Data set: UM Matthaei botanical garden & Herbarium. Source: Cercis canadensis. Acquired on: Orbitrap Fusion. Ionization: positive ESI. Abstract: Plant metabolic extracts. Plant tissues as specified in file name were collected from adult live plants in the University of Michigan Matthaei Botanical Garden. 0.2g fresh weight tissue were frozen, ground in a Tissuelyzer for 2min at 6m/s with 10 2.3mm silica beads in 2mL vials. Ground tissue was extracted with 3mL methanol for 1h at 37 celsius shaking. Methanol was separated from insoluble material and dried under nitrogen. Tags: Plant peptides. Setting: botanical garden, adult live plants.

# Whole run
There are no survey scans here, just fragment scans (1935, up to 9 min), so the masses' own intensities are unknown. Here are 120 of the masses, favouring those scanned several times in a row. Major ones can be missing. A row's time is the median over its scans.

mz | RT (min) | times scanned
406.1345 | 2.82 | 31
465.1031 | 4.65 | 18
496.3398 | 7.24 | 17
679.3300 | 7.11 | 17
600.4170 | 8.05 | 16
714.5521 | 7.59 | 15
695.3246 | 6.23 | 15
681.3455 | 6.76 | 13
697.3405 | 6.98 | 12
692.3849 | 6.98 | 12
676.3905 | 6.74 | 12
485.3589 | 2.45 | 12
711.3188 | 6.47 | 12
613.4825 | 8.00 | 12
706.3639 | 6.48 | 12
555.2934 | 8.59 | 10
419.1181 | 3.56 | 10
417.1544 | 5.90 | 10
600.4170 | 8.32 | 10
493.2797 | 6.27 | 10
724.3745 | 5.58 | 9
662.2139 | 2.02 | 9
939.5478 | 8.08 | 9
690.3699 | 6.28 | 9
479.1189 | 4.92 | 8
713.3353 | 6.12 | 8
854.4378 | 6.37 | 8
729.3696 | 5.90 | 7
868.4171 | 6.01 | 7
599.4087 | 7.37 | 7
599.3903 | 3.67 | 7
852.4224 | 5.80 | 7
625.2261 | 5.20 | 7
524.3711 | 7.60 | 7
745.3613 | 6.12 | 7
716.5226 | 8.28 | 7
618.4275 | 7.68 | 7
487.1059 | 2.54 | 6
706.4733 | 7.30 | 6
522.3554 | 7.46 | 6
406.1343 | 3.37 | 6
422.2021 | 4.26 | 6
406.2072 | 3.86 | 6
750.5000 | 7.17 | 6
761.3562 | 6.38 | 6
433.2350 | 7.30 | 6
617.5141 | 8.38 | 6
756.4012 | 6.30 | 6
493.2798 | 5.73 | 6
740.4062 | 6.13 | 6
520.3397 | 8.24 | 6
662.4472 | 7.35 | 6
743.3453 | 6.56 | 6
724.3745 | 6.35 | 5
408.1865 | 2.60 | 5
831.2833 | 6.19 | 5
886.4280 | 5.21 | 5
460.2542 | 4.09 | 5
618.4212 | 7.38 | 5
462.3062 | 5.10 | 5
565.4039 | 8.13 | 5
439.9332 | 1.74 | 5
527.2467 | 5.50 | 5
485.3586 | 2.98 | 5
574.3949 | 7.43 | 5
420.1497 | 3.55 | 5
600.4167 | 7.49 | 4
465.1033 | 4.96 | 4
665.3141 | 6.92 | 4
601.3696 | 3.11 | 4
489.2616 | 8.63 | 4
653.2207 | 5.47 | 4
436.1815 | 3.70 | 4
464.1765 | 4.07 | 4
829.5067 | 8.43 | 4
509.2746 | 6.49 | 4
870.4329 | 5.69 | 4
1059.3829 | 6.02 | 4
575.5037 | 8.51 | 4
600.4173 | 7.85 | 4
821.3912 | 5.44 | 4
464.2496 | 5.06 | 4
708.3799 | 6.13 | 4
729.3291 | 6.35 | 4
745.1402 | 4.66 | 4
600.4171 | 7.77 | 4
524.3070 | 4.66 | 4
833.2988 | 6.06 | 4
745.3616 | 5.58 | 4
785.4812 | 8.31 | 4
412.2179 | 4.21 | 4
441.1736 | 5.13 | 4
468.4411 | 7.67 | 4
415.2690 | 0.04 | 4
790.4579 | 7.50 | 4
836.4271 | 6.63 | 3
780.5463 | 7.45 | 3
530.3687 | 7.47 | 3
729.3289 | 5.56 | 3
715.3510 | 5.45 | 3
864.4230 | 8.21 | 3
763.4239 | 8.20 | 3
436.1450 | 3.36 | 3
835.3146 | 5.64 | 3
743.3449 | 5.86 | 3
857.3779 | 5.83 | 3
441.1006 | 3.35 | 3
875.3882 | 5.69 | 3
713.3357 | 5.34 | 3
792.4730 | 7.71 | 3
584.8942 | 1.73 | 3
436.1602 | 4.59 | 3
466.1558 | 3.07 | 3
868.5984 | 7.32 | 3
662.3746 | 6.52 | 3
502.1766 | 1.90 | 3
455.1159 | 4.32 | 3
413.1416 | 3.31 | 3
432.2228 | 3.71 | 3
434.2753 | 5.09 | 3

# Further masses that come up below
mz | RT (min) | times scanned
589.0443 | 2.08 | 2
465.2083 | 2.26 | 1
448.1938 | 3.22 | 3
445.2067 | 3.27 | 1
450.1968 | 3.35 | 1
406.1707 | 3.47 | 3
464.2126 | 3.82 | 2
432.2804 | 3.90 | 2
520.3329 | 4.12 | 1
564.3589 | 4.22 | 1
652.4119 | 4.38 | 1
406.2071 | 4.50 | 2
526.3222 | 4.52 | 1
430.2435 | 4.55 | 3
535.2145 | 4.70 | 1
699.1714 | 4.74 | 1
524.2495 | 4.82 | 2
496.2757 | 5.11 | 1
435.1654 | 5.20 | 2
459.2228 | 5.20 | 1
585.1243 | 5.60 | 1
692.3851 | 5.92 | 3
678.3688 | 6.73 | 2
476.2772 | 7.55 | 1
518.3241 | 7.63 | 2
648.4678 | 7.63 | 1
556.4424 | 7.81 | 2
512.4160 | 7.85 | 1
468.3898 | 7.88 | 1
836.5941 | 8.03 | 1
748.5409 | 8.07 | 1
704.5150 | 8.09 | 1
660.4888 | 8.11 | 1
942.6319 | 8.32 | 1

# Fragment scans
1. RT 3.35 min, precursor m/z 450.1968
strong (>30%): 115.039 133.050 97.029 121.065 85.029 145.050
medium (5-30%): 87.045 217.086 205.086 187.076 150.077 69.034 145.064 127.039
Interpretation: [M+NH4]+ of C19H28O11: osmanthuside H, OCC1(O)COC(OCC2OC(OCCc3ccc(O)cc3)C(O)C(O)C2O)C1O, or an isomer much like it. Confidence 0.92. Class: Phenols.
Annotated peaks: 69.034 C4H5O+ | 85.029 C4H5O2+ | 87.045 C4H7O2+ | 97.029 C5H5O2+ | 115.039 C5H7O3+ | 121.065 C8H9O+ | 127.039 C6H7O3+ | 133.050 C5H9O4+ | 145.050 C6H9O4+ | 150.077 C5H12NO4+ | 187.076 C12H11O2+ | 205.086 C12H13O3+ | 217.086 C13H13O3+

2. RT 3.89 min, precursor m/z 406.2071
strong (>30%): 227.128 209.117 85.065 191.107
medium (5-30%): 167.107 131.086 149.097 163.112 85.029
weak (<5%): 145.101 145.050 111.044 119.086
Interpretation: Neutral formula C18H28O9 ([M+NH4]+); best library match 12:4+3O fatty acyl hexoside, SMILES O=C(O)CC1CCC(=O)C1CC=CCCOC1OC(CO)C(O)C(O)C1O. Regioisomers cannot be ruled out by MS2. Belongs to Fatty Acyls.
Annotated peaks: 85.029 C4H5O2+ | 85.065 C5H9O+ | 111.044 C6H7O2+ | 131.086 C10H11+ | 145.050 C6H9O4+ | 145.101 C11H13+ | 149.097 C10H13O+ | 163.112 C11H15O+ | 167.107 C10H15O2+ | 191.107 C12H15O2+ | 209.117 C12H17O3+ | 227.128 C12H19O4+

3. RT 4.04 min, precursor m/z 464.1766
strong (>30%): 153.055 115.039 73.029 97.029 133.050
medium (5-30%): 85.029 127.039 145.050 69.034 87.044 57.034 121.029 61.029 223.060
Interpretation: [M+NH4]+, C19H26O12, COC(=O)c1ccccc1OC1OC(COC2OCC(O)C(O)C2O)C(O)C(O)C1O, Gaultherin [level 2] No standard was run, so an isomer is possible. Class: Organic oxygen compounds / Organooxygen compounds.
Annotated peaks: 57.034 C3H5O+ | 61.029 C2H5O2+ | 69.034 C4H5O+ | 73.029 C3H5O2+ | 85.029 C4H5O2+ | 87.044 C4H7O2+ | 97.029 C5H5O2+ | 115.039 C5H7O3+ | 121.029 C7H5O2+ | 127.039 C6H7O3+ | 133.050 C5H9O4+ | 145.050 C6H9O4+ | 153.055 C8H9O3+

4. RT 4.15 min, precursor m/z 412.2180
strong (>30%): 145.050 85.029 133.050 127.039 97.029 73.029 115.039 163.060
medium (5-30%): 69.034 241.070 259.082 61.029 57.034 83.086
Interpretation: 3-Hexenylvicianoside, C17H30O10, [M+NH4]+, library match (level 2). SMILES C(C=CCC)COC1OC(COC2OCC(O)C(O)C2O)C(O)C(O)C1O No standard was run, so an isomer is possible. Compound class: Lipids and lipid-like molecules / Fatty Acyls.
Annotated peaks: 57.034 C3H5O+ | 61.029 C2H5O2+ | 69.034 C4H5O+ | 73.029 C3H5O2+ | 83.086 C6H11+ | 85.029 C4H5O2+ | 97.029 C5H5O2+ | 115.039 C5H7O3+ | 127.039 C6H7O3+ | 133.050 C5H9O4+ | 145.050 C6H9O4+ | 163.060 C6H11O5+

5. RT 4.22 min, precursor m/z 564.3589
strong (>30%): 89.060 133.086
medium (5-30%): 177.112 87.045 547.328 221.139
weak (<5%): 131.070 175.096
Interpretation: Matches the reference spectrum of dodecaethylene glycol. Formula C24H50O13, ion [M+NH4]+, structure OCCOCCOCCOCCOCCOCCOCCOCCOCCOCCOCCOCCO.
Annotated peaks: 87.045 C4H7O2+ | 89.060 C4H9O2+ | 131.070 C6H11O3+ | 133.086 C6H13O3+ | 177.112 C8H17O4+ | 221.139 C10H21O5+

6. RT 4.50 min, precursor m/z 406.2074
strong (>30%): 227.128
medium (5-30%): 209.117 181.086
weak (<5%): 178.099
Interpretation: [M+NH4]+ of C18H28O9; a weak lead is COc1cc(CCCOC2OC(CO)C(O)C(O)C2O)cc(OC)c1OC or something close to it. Confidence 0.51. Class: Fatty Acyls.
Annotated peaks: 181.086 C10H13O3+ | 209.117 C12H17O3+ | 227.128 C12H19O4+

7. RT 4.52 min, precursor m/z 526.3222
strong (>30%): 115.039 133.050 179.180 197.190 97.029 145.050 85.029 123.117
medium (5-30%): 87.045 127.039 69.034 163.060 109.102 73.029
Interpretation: [M+NH4]+ of C24H44O11; a weak lead is CC(O)CCC1C(C)CC(OC2OC(COC3OCC(O)(CO)C3O)C(O)C(O)C2O)CC1(C)C or something close to it. Confidence 0.51.
Annotated peaks: 69.034 C4H5O+ | 73.029 C3H5O2+ | 85.029 C4H5O2+ | 87.045 C4H7O2+ | 97.029 C5H5O2+ | 109.102 C8H13+ | 115.039 C5H7O3+ | 123.117 C9H15+ | 127.039 C6H7O3+ | 133.050 C5H9O4+ | 145.050 C6H9O4+ | 163.060 C6H11O5+ | 179.180 C13H23+ | 197.190 C13H25O+

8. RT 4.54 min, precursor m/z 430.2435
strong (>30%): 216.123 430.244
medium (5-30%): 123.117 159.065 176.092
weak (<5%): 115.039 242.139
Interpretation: [M+H]+ of C21H35NO8, probably COC(=O)CCC(=O)OCCN1C(C)(C)CC(OC(=O)CCC(=O)OC)CC1(C)C. Confidence 0.77. Class: Carboxylic acids and derivatives.
Chance of each structure for C21H35NO8 [M+H]+: COC(=O)CCC(=O)OCCN1C(C)(C)CC(OC(=O)CCC(=O)OC)CC1(C)C: 77% | not listed: 23%
Annotated peaks: 115.039 C5H7O3+ | 123.117 C9H15+ | 159.065 C7H11O4+ | 176.092 C7H14NO4+ | 216.123 C10H18NO4+ | 242.139 C12H20NO4+ | 430.244 precursor

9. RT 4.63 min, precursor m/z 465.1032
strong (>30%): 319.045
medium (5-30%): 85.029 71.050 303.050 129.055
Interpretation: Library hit: Myricitrin; C21H20O12; [M+H]+; c1(O)c(O)cc(-c2oc3cc(O)cc(O)c3c(=O)c2OC2OC(C)C(O)C(O)C2O)cc1O. Regioisomers cannot be ruled out by MS2.
Annotated peaks: 71.050 C4H7O+ | 85.029 C4H5O2+ | 129.055 C6H9O3+ | 303.050 C15H11O7+

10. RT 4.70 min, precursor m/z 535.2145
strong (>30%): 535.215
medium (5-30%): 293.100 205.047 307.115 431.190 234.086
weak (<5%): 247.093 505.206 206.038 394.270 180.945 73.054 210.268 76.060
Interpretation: Tentatively COc1cc(C(O)C(CO)Oc2c(OC)cc(CCCO)cc2OC)cc(OC)c1OC(CO)CO (C25H36O11, [M+Na]+). Confidence 0.69.
Chance of each structure for C25H36O11 [M+Na]+: COc1cc(C(O)C(CO)Oc2c(OC)cc(CCCO)cc2OC)cc(OC)c1OC(CO)CO: 69% | not listed: 31%
Annotated peaks: 205.047 C9H10NaO4+ | 293.100 C13H18NaO6+ | 307.115 C14H20NaO6+ | 431.190 C18H32NaO10+ | 505.206 C24H34NaO10+ loss of CH2O | 535.215 precursor

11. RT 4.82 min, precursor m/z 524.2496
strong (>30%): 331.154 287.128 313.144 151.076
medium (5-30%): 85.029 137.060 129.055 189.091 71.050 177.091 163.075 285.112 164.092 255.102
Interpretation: [M+NH4]+ of C26H34O10; probably Icariside E4, COc1cc(C2Oc3c(OC)cc(CCCO)cc3C2CO)ccc1OC1OC(C)C(O)C(O)C1O or a near isomer.

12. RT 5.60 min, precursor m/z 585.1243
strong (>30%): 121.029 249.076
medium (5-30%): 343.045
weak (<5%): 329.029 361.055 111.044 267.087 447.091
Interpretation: [M+H]+ of C28H24O14; a weak lead is CC1OC(Oc2c(-c3cc(O)c(O)c(O)c3)oc3cc(O)cc(O)c3c2=O)C(OC(=O)c2ccc(O)cc2)C(O)C1O or something close to it. Confidence 0.51. Class: Flavonoids.
Chance of each structure for C28H24O14 [M+H]+: CC1OC(Oc2c(-c3cc(O)c(O)c(O)c3)oc3cc(O)cc(O)c3c2=O)C(OC(=O)c2ccc(O)cc2)C(O)C1O: 24% | not listed: 76%
Annotated peaks: 121.029 C7H5O2+ | 249.076 C13H13O5+ | 329.029 C16H9O8+ | 343.045 C17H11O8+

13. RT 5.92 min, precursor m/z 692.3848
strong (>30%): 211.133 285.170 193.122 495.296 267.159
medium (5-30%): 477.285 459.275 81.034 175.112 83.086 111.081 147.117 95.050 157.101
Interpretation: Likely the lipid MGDG 24:4;O4 (C33H54O14, [M+NH4]+). Confidence 0.80.
Annotated peaks: 81.034 C5H5O+ | 83.086 C6H11+ | 95.050 C6H7O+ | 111.081 C7H11O+ | 147.117 C11H15+ | 157.101 C12H13+ | 175.112 C12H15O+ | 193.122 C12H17O2+ | 211.133 C12H19O3+ | 267.159 C15H23O4+ | 285.170 C15H25O5+ | 495.296 C27H43O8+

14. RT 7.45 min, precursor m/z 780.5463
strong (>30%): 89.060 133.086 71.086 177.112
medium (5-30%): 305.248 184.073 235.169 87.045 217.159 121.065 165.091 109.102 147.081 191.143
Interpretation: Tentatively CCC(C)(C)c1ccc(OCCOCCOCCOCCOCCOCCOCCOCCOCCOCCOCCOCCO)c(C(C)(C)CC)c1 (C40H74O13, [M+NH4]+). Confidence 0.66. Class: Benzene and substituted derivatives.
Chance of each structure for C40H74O13 [M+NH4]+: CCC(C)(C)c1ccc(OCCOCCOCCOCCOCCOCCOCCOCCOCCOCCOCCOCCO)c(C(C)(C)CC)c1: 66% | not listed: 34%
Annotated peaks: 71.086 C5H11+ | 87.045 C4H7O2+ | 89.060 C4H9O2+ | 109.102 C8H13+ | 121.065 C8H9O+ | 133.086 C6H13O3+ | 147.081 C10H11O+ | 165.091 C10H13O2+ | 177.112 C8H17O4+ | 191.143 C13H19O+ | 217.159 C15H21O+ | 235.169 C15H23O2+

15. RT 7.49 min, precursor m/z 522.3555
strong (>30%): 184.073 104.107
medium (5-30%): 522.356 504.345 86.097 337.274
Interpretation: Fragments are those of a lysophosphatidylcholine. Mass fits LPC 18:1, C26H52NO7P, as [M+H]+.
Annotated peaks: 86.097 C5H12N+ | 104.107 C5H14NO+ | 184.073 C5H15NO4P+ | 504.345 C26H51NO6P+ loss of H2O | 522.356 precursor

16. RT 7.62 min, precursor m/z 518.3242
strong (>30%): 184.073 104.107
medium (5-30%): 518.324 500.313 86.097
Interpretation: Lipid: LPC 18:3 (C26H48NO7P, [M+H]+).
Annotated peaks: 86.097 C5H12N+ | 104.107 C5H14NO+ | 184.073 C5H15NO4P+ | 518.324 precursor

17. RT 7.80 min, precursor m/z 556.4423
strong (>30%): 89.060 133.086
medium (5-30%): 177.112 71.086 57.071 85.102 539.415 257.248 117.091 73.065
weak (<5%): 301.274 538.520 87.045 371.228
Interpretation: [M+NH4]+ of C28H58O9; a weak lead is Octaethylene glycol monododecyl ether, CCCCCCCCCCCCOCCOCCOCCOCCOCCOCCOCCOCCO or something close to it. Confidence 0.57. Class: Organooxygen compounds.
Annotated peaks: 57.071 C4H9+ | 71.086 C5H11+ | 73.065 C4H9O+ | 85.102 C6H13+ | 87.045 C4H7O2+ | 89.060 C4H9O2+ | 117.091 C6H13O2+ | 133.086 C6H13O3+ | 177.112 C8H17O4+ | 257.248 C16H33O2+ | 301.274 C18H37O3+ | 371.228 C16H35O9+

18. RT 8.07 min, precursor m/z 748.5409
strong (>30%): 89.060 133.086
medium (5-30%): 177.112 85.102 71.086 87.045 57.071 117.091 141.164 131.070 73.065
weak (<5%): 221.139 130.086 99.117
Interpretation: [M+NH4]+ of C36H74O14; a weak lead is CCCCCCCCCCOCCOCCOCCOCCOCCOCCOCCOCCOCCOCCOCCOCCOCCO or something close to it. Confidence 0.61.
Annotated peaks: 57.071 C4H9+ | 71.086 C5H11+ | 73.065 C4H9O+ | 85.102 C6H13+ | 87.045 C4H7O2+ | 89.060 C4H9O2+ | 117.091 C6H13O2+ | 131.070 C6H11O3+ | 133.086 C6H13O3+ | 141.164 C10H21+ | 177.112 C8H17O4+ | 221.139 C10H21O5+

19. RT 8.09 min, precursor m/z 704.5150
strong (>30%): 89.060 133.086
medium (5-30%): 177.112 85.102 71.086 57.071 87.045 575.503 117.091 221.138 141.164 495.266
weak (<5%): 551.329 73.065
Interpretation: [M+NH4]+ of C34H70O13; a weak lead is CCCCCCCCCCOCCOCCOCCOCCOCCOCCOCCOCCOCCOCCOCCOCCO or something close to it. Confidence 0.52. Class: Organooxygen compounds.
Annotated peaks: 57.071 C4H9+ | 71.086 C5H11+ | 73.065 C4H9O+ | 85.102 C6H13+ | 87.045 C4H7O2+ | 89.060 C4H9O2+ | 117.091 C6H13O2+ | 133.086 C6H13O3+ | 141.164 C10H21+ | 177.112 C8H17O4+

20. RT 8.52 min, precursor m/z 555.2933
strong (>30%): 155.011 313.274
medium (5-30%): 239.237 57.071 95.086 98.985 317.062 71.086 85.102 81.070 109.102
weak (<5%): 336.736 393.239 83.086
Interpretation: Lipid LPI 16:0 (C25H49O12P, [M+H-H2O]+); chains and positions are not fixed. Confidence 0.91.
Annotated peaks: 57.071 C4H9+ | 71.086 C5H11+ | 81.070 C6H9+ | 83.086 C6H11+ | 85.102 C6H13+ | 95.086 C7H11+ | 98.985 H4O4P+ | 109.102 C8H13+ | 155.011 C3H8O5P+ | 239.237 C16H31O+

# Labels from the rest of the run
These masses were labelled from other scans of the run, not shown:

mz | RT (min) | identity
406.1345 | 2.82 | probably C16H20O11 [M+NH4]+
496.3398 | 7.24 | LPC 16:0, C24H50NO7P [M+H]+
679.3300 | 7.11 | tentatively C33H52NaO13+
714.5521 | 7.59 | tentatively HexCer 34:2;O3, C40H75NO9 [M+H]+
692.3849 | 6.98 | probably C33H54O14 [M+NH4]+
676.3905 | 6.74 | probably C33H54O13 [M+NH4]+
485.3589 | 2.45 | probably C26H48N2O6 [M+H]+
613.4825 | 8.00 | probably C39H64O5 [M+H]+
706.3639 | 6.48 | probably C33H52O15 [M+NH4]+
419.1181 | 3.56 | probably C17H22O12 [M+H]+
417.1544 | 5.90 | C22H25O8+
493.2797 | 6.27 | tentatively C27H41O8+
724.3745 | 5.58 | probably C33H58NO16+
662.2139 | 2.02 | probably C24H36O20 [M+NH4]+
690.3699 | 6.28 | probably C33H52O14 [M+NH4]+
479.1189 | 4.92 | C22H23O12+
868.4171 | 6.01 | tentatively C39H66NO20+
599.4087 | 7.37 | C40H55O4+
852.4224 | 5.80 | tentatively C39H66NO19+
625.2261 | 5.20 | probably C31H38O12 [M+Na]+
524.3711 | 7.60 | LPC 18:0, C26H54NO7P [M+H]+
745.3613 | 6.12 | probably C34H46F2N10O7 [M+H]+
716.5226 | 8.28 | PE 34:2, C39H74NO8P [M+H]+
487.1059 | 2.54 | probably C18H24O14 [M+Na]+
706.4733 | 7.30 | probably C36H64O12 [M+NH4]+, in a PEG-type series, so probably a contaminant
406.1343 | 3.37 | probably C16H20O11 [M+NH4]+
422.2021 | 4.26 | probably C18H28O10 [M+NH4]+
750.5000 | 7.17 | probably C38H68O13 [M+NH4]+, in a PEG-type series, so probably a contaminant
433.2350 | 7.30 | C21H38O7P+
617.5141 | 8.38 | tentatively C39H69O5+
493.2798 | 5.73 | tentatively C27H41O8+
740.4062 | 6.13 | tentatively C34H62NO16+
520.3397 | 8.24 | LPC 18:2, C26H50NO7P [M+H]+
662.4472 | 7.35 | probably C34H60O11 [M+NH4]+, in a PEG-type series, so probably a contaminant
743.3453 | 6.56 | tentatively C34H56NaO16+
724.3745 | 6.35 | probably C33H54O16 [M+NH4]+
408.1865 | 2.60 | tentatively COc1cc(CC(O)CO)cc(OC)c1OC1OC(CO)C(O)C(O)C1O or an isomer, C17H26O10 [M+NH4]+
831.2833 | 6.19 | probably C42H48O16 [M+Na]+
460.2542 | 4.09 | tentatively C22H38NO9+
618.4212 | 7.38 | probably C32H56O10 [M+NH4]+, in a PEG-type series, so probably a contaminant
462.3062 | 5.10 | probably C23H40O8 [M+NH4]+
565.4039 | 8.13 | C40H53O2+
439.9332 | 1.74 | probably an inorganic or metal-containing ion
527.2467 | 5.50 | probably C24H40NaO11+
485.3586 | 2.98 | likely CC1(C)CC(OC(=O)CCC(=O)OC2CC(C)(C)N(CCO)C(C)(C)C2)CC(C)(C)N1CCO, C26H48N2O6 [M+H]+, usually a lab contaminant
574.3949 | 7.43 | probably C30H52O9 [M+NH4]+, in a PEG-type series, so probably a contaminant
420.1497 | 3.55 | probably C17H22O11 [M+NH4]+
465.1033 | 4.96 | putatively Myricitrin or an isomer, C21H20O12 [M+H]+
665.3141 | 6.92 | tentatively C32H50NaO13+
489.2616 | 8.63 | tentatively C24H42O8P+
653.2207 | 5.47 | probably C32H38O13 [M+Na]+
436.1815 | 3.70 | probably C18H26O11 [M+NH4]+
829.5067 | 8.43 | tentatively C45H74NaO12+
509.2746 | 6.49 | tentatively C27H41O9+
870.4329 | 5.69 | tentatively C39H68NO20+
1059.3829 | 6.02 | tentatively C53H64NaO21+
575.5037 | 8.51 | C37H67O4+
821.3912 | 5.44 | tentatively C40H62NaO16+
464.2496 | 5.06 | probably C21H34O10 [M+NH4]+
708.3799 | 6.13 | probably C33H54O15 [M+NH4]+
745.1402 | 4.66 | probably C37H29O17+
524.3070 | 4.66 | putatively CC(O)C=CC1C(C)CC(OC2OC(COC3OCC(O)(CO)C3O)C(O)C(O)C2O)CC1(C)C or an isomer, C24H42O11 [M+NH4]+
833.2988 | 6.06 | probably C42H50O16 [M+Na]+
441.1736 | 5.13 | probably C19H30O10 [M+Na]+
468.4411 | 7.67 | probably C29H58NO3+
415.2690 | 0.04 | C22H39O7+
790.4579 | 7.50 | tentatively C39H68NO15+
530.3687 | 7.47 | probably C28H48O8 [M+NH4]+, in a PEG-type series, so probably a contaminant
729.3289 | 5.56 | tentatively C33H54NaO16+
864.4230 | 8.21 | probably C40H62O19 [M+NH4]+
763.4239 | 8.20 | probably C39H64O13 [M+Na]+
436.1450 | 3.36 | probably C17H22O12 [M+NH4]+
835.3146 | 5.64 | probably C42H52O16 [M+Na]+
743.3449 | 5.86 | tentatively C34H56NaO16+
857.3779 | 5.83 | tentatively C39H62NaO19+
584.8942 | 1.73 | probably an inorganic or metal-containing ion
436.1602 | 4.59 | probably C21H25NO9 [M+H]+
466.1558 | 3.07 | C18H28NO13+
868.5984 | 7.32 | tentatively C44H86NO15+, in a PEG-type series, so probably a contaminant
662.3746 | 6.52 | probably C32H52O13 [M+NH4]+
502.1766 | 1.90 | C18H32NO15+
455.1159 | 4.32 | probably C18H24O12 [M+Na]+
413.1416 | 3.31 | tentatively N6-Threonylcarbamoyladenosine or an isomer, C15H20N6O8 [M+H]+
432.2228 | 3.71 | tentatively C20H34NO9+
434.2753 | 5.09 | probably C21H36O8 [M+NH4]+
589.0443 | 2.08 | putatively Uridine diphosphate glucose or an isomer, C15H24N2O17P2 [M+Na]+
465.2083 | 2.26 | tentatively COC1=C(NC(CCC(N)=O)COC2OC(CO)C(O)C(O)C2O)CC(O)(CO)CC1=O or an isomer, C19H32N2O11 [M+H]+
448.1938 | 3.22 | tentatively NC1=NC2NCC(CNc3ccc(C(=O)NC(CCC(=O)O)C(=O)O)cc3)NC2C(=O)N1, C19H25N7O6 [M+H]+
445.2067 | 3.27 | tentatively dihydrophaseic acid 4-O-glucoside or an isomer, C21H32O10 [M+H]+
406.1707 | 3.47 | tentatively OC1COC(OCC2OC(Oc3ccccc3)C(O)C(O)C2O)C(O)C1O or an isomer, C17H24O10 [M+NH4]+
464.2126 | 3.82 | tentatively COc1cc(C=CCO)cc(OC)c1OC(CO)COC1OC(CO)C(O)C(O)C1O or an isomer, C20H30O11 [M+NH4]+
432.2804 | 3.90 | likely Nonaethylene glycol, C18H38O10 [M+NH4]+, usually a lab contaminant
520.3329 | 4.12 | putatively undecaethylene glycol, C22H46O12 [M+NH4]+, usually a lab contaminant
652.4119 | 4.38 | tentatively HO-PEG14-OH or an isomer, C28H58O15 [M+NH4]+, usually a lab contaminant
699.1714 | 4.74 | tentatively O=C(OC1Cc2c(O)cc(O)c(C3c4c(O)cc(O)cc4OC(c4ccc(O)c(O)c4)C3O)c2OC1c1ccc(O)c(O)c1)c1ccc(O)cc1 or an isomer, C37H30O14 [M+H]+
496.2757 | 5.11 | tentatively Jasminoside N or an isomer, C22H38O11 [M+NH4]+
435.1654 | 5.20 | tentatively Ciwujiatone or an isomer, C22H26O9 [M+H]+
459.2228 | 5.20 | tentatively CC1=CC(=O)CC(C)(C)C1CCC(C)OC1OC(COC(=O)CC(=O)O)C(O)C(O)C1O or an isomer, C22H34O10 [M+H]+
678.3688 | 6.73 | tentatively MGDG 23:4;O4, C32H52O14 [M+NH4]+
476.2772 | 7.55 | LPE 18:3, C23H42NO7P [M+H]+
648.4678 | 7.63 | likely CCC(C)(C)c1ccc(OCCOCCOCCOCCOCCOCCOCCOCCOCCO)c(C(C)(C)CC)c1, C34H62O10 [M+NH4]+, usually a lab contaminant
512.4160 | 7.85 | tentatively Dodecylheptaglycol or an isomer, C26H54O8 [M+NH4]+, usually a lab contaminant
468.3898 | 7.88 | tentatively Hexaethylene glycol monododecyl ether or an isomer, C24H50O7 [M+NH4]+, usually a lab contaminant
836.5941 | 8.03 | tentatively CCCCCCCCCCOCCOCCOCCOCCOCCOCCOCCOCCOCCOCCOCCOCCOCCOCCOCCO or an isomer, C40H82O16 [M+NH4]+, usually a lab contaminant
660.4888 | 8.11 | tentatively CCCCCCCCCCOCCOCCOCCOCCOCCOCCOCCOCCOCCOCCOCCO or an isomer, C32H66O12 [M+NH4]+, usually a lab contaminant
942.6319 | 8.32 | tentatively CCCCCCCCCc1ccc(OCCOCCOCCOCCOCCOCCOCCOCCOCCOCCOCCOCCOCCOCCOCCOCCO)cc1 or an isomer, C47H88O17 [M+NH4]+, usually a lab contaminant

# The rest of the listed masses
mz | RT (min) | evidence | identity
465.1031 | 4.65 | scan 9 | putatively Myricitrin or an isomer, C21H20O12 [M+H]+
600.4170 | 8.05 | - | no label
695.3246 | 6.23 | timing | probably [M+Na]+ of the molecule that gives 690.3699 (C33H52O14)
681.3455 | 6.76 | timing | probably [M+Na]+ of the molecule that gives 676.3905 (C33H54O13)
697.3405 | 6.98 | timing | probably [M+Na]+ of the molecule that gives 692.3849 (C33H54O14)
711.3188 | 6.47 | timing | probably [M+Na]+ of the molecule that gives 706.3639 (C33H52O15)
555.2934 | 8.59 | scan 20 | LPI 16:0, C25H49O12P [M+H-H2O]+
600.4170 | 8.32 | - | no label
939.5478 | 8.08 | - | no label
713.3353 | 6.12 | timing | probably [M+Na]+ of the molecule that gives 708.3799 (C33H54O15)
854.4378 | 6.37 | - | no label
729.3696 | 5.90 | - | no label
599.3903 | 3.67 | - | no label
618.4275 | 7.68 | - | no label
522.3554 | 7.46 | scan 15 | LPC 18:1, C26H52NO7P [M+H]+
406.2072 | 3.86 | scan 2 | putatively 12:4+3O fatty acyl hexoside or an isomer, C18H28O9 [M+NH4]+
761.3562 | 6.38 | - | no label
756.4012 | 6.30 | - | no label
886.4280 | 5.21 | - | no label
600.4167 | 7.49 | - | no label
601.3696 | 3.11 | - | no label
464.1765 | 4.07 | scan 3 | putatively Gaultherin or an isomer, C19H26O12 [M+NH4]+
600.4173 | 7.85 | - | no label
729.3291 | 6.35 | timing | probably [M+Na]+ of the molecule that gives 724.3745 (C33H54O16)
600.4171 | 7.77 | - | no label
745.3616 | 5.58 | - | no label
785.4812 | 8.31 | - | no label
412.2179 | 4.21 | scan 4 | putatively 3-Hexenylvicianoside or an isomer, C17H30O10 [M+NH4]+
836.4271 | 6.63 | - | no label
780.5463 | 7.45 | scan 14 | tentatively CCC(C)(C)c1ccc(OCCOCCOCCOCCOCCOCCOCCOCCOCCOCCOCCOCCO)c(C(C)(C)CC)c1, C40H74O13 [M+NH4]+, usually a lab contaminant
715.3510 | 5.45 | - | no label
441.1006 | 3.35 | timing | probably [M+Na]+ of the molecule that gives 436.1450 (C17H22O12)
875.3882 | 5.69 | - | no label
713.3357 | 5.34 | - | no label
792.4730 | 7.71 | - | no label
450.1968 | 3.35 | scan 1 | osmanthuside H or an isomer, C19H28O11 [M+NH4]+
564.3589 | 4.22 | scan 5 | putatively dodecaethylene glycol, C24H50O13 [M+NH4]+, usually a lab contaminant
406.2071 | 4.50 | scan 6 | tentatively COc1cc(CCCOC2OC(CO)C(O)C(O)C2O)cc(OC)c1OC or an isomer, C18H28O9 [M+NH4]+
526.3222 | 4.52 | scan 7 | tentatively CC(O)CCC1C(C)CC(OC2OC(COC3OCC(O)(CO)C3O)C(O)C(O)C2O)CC1(C)C or an isomer, C24H44O11 [M+NH4]+
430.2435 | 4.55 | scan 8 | likely COC(=O)CCC(=O)OCCN1C(C)(C)CC(OC(=O)CCC(=O)OC)CC1(C)C, C21H35NO8 [M+H]+, usually a lab contaminant
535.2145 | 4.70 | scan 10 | tentatively COc1cc(C(O)C(CO)Oc2c(OC)cc(CCCO)cc2OC)cc(OC)c1OC(CO)CO, C25H36O11 [M+Na]+
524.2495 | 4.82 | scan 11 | likely Icariside E4 or an isomer, C26H34O10 [M+NH4]+
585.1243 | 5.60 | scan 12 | tentatively CC1OC(Oc2c(-c3cc(O)c(O)c(O)c3)oc3cc(O)cc(O)c3c2=O)C(OC(=O)c2ccc(O)cc2)C(O)C1O or an isomer, C28H24O14 [M+H]+
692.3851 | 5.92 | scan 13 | likely MGDG 24:4;O4, C33H54O14 [M+NH4]+
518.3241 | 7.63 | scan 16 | LPC 18:3, C26H48NO7P [M+H]+
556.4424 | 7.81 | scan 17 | tentatively Octaethylene glycol monododecyl ether or an isomer, C28H58O9 [M+NH4]+, usually a lab contaminant
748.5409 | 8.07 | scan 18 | tentatively CCCCCCCCCCOCCOCCOCCOCCOCCOCCOCCOCCOCCOCCOCCOCCOCCO or an isomer, C36H74O14 [M+NH4]+, usually a lab contaminant
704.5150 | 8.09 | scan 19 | tentatively CCCCCCCCCCOCCOCCOCCOCCOCCOCCOCCOCCOCCOCCOCCOCCO or an isomer, C34H70O13 [M+NH4]+, usually a lab contaminant

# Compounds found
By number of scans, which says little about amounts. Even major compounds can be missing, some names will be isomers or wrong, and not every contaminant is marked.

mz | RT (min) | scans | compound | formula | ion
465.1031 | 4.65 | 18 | putatively Myricitrin or an isomer | C21H20O12 | [M+H]+
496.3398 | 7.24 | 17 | LPC 16:0 | C24H50NO7P | [M+H]+
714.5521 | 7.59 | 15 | tentatively HexCer 34:2;O3 | C40H75NO9 | [M+H]+
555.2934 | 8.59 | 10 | LPI 16:0 | C25H49O12P | [M+H-H2O]+
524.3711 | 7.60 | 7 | LPC 18:0 | C26H54NO7P | [M+H]+
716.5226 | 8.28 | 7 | PE 34:2 | C39H74NO8P | [M+H]+
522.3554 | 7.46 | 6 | LPC 18:1 | C26H52NO7P | [M+H]+
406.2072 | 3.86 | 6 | putatively 12:4+3O fatty acyl hexoside or an isomer | C18H28O9 | [M+NH4]+
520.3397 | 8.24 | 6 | LPC 18:2 | C26H50NO7P | [M+H]+
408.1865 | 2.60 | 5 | tentatively COc1cc(CC(O)CO)cc(OC)c1OC1OC(CO)C(O)C(O)C1O or an isomer | C17H26O10 | [M+NH4]+
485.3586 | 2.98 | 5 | likely CC1(C)CC(OC(=O)CCC(=O)OC2CC(C)(C)N(CCO)C(C)(C)C2)CC(C)(C)N1CCO, usually a lab contaminant | C26H48N2O6 | [M+H]+
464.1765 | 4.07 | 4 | putatively Gaultherin or an isomer | C19H26O12 | [M+NH4]+
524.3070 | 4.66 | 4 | putatively CC(O)C=CC1C(C)CC(OC2OC(COC3OCC(O)(CO)C3O)C(O)C(O)C2O)CC1(C)C or an isomer | C24H42O11 | [M+NH4]+
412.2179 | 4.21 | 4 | putatively 3-Hexenylvicianoside or an isomer | C17H30O10 | [M+NH4]+
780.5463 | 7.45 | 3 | tentatively CCC(C)(C)c1ccc(OCCOCCOCCOCCOCCOCCOCCOCCOCCOCCOCCOCCO)c(C(C)(C)CC)c1, usually a lab contaminant | C40H74O13 | [M+NH4]+
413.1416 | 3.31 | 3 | tentatively N6-Threonylcarbamoyladenosine or an isomer | C15H20N6O8 | [M+H]+
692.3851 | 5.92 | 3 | likely MGDG 24:4;O4 | C33H54O14 | [M+NH4]+
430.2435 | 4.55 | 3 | likely COC(=O)CCC(=O)OCCN1C(C)(C)CC(OC(=O)CCC(=O)OC)CC1(C)C, usually a lab contaminant | C21H35NO8 | [M+H]+
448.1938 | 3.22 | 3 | tentatively NC1=NC2NCC(CNc3ccc(C(=O)NC(CCC(=O)O)C(=O)O)cc3)NC2C(=O)N1 | C19H25N7O6 | [M+H]+
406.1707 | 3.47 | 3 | tentatively OC1COC(OCC2OC(Oc3ccccc3)C(O)C(O)C2O)C(O)C1O or an isomer | C17H24O10 | [M+NH4]+
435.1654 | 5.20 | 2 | tentatively Ciwujiatone or an isomer | C22H26O9 | [M+H]+
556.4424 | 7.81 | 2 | tentatively Octaethylene glycol monododecyl ether or an isomer, usually a lab contaminant | C28H58O9 | [M+NH4]+
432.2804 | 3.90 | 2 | likely Nonaethylene glycol, usually a lab contaminant | C18H38O10 | [M+NH4]+
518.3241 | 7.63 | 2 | LPC 18:3 | C26H48NO7P | [M+H]+
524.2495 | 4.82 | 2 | likely Icariside E4 or an isomer | C26H34O10 | [M+NH4]+
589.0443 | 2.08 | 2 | putatively Uridine diphosphate glucose or an isomer | C15H24N2O17P2 | [M+Na]+
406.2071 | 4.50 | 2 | tentatively COc1cc(CCCOC2OC(CO)C(O)C(O)C2O)cc(OC)c1OC or an isomer | C18H28O9 | [M+NH4]+
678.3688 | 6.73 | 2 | tentatively MGDG 23:4;O4 | C32H52O14 | [M+NH4]+
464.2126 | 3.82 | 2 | tentatively COc1cc(C=CCO)cc(OC)c1OC(CO)COC1OC(CO)C(O)C(O)C1O or an isomer | C20H30O11 | [M+NH4]+
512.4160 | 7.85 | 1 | tentatively Dodecylheptaglycol or an isomer, usually a lab contaminant | C26H54O8 | [M+NH4]+
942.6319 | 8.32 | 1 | tentatively CCCCCCCCCc1ccc(OCCOCCOCCOCCOCCOCCOCCOCCOCCOCCOCCOCCOCCOCCOCCOCCO)cc1 or an isomer, usually a lab contaminant | C47H88O17 | [M+NH4]+
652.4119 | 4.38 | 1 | tentatively HO-PEG14-OH or an isomer, usually a lab contaminant | C28H58O15 | [M+NH4]+
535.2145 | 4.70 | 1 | tentatively COc1cc(C(O)C(CO)Oc2c(OC)cc(CCCO)cc2OC)cc(OC)c1OC(CO)CO | C25H36O11 | [M+Na]+
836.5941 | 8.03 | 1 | tentatively CCCCCCCCCCOCCOCCOCCOCCOCCOCCOCCOCCOCCOCCOCCOCCOCCOCCOCCO or an isomer, usually a lab contaminant | C40H82O16 | [M+NH4]+
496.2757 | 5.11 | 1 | tentatively Jasminoside N or an isomer | C22H38O11 | [M+NH4]+
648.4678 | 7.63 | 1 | likely CCC(C)(C)c1ccc(OCCOCCOCCOCCOCCOCCOCCOCCOCCO)c(C(C)(C)CC)c1, usually a lab contaminant | C34H62O10 | [M+NH4]+
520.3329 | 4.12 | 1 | putatively undecaethylene glycol, usually a lab contaminant | C22H46O12 | [M+NH4]+
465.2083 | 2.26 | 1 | tentatively COC1=C(NC(CCC(N)=O)COC2OC(CO)C(O)C(O)C2O)CC(O)(CO)CC1=O or an isomer | C19H32N2O11 | [M+H]+
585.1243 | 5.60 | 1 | tentatively CC1OC(Oc2c(-c3cc(O)c(O)c(O)c3)oc3cc(O)cc(O)c3c2=O)C(OC(=O)c2ccc(O)cc2)C(O)C1O or an isomer | C28H24O14 | [M+H]+
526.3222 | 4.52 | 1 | tentatively CC(O)CCC1C(C)CC(OC2OC(COC3OCC(O)(CO)C3O)C(O)C(O)C2O)CC1(C)C or an isomer | C24H44O11 | [M+NH4]+
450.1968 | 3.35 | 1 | osmanthuside H or an isomer | C19H28O11 | [M+NH4]+
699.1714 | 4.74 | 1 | tentatively O=C(OC1Cc2c(O)cc(O)c(C3c4c(O)cc(O)cc4OC(c4ccc(O)c(O)c4)C3O)c2OC1c1ccc(O)c(O)c1)c1ccc(O)cc1 or an isomer | C37H30O14 | [M+H]+
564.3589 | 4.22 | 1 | putatively dodecaethylene glycol, usually a lab contaminant | C24H50O13 | [M+NH4]+
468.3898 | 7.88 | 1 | tentatively Hexaethylene glycol monododecyl ether or an isomer, usually a lab contaminant | C24H50O7 | [M+NH4]+
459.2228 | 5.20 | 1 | tentatively CC1=CC(=O)CC(C)(C)C1CCC(C)OC1OC(COC(=O)CC(=O)O)C(O)C(O)C1O or an isomer | C22H34O10 | [M+H]+
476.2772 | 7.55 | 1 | LPE 18:3 | C23H42NO7P | [M+H]+
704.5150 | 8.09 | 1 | tentatively CCCCCCCCCCOCCOCCOCCOCCOCCOCCOCCOCCOCCOCCOCCOCCO or an isomer, usually a lab contaminant | C34H70O13 | [M+NH4]+
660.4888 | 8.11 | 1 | tentatively CCCCCCCCCCOCCOCCOCCOCCOCCOCCOCCOCCOCCOCCOCCO or an isomer, usually a lab contaminant | C32H66O12 | [M+NH4]+
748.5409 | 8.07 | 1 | tentatively CCCCCCCCCCOCCOCCOCCOCCOCCOCCOCCOCCOCCOCCOCCOCCOCCO or an isomer, usually a lab contaminant | C36H74O14 | [M+NH4]+
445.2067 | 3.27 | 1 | tentatively dihydrophaseic acid 4-O-glucoside or an isomer | C21H32O10 | [M+H]+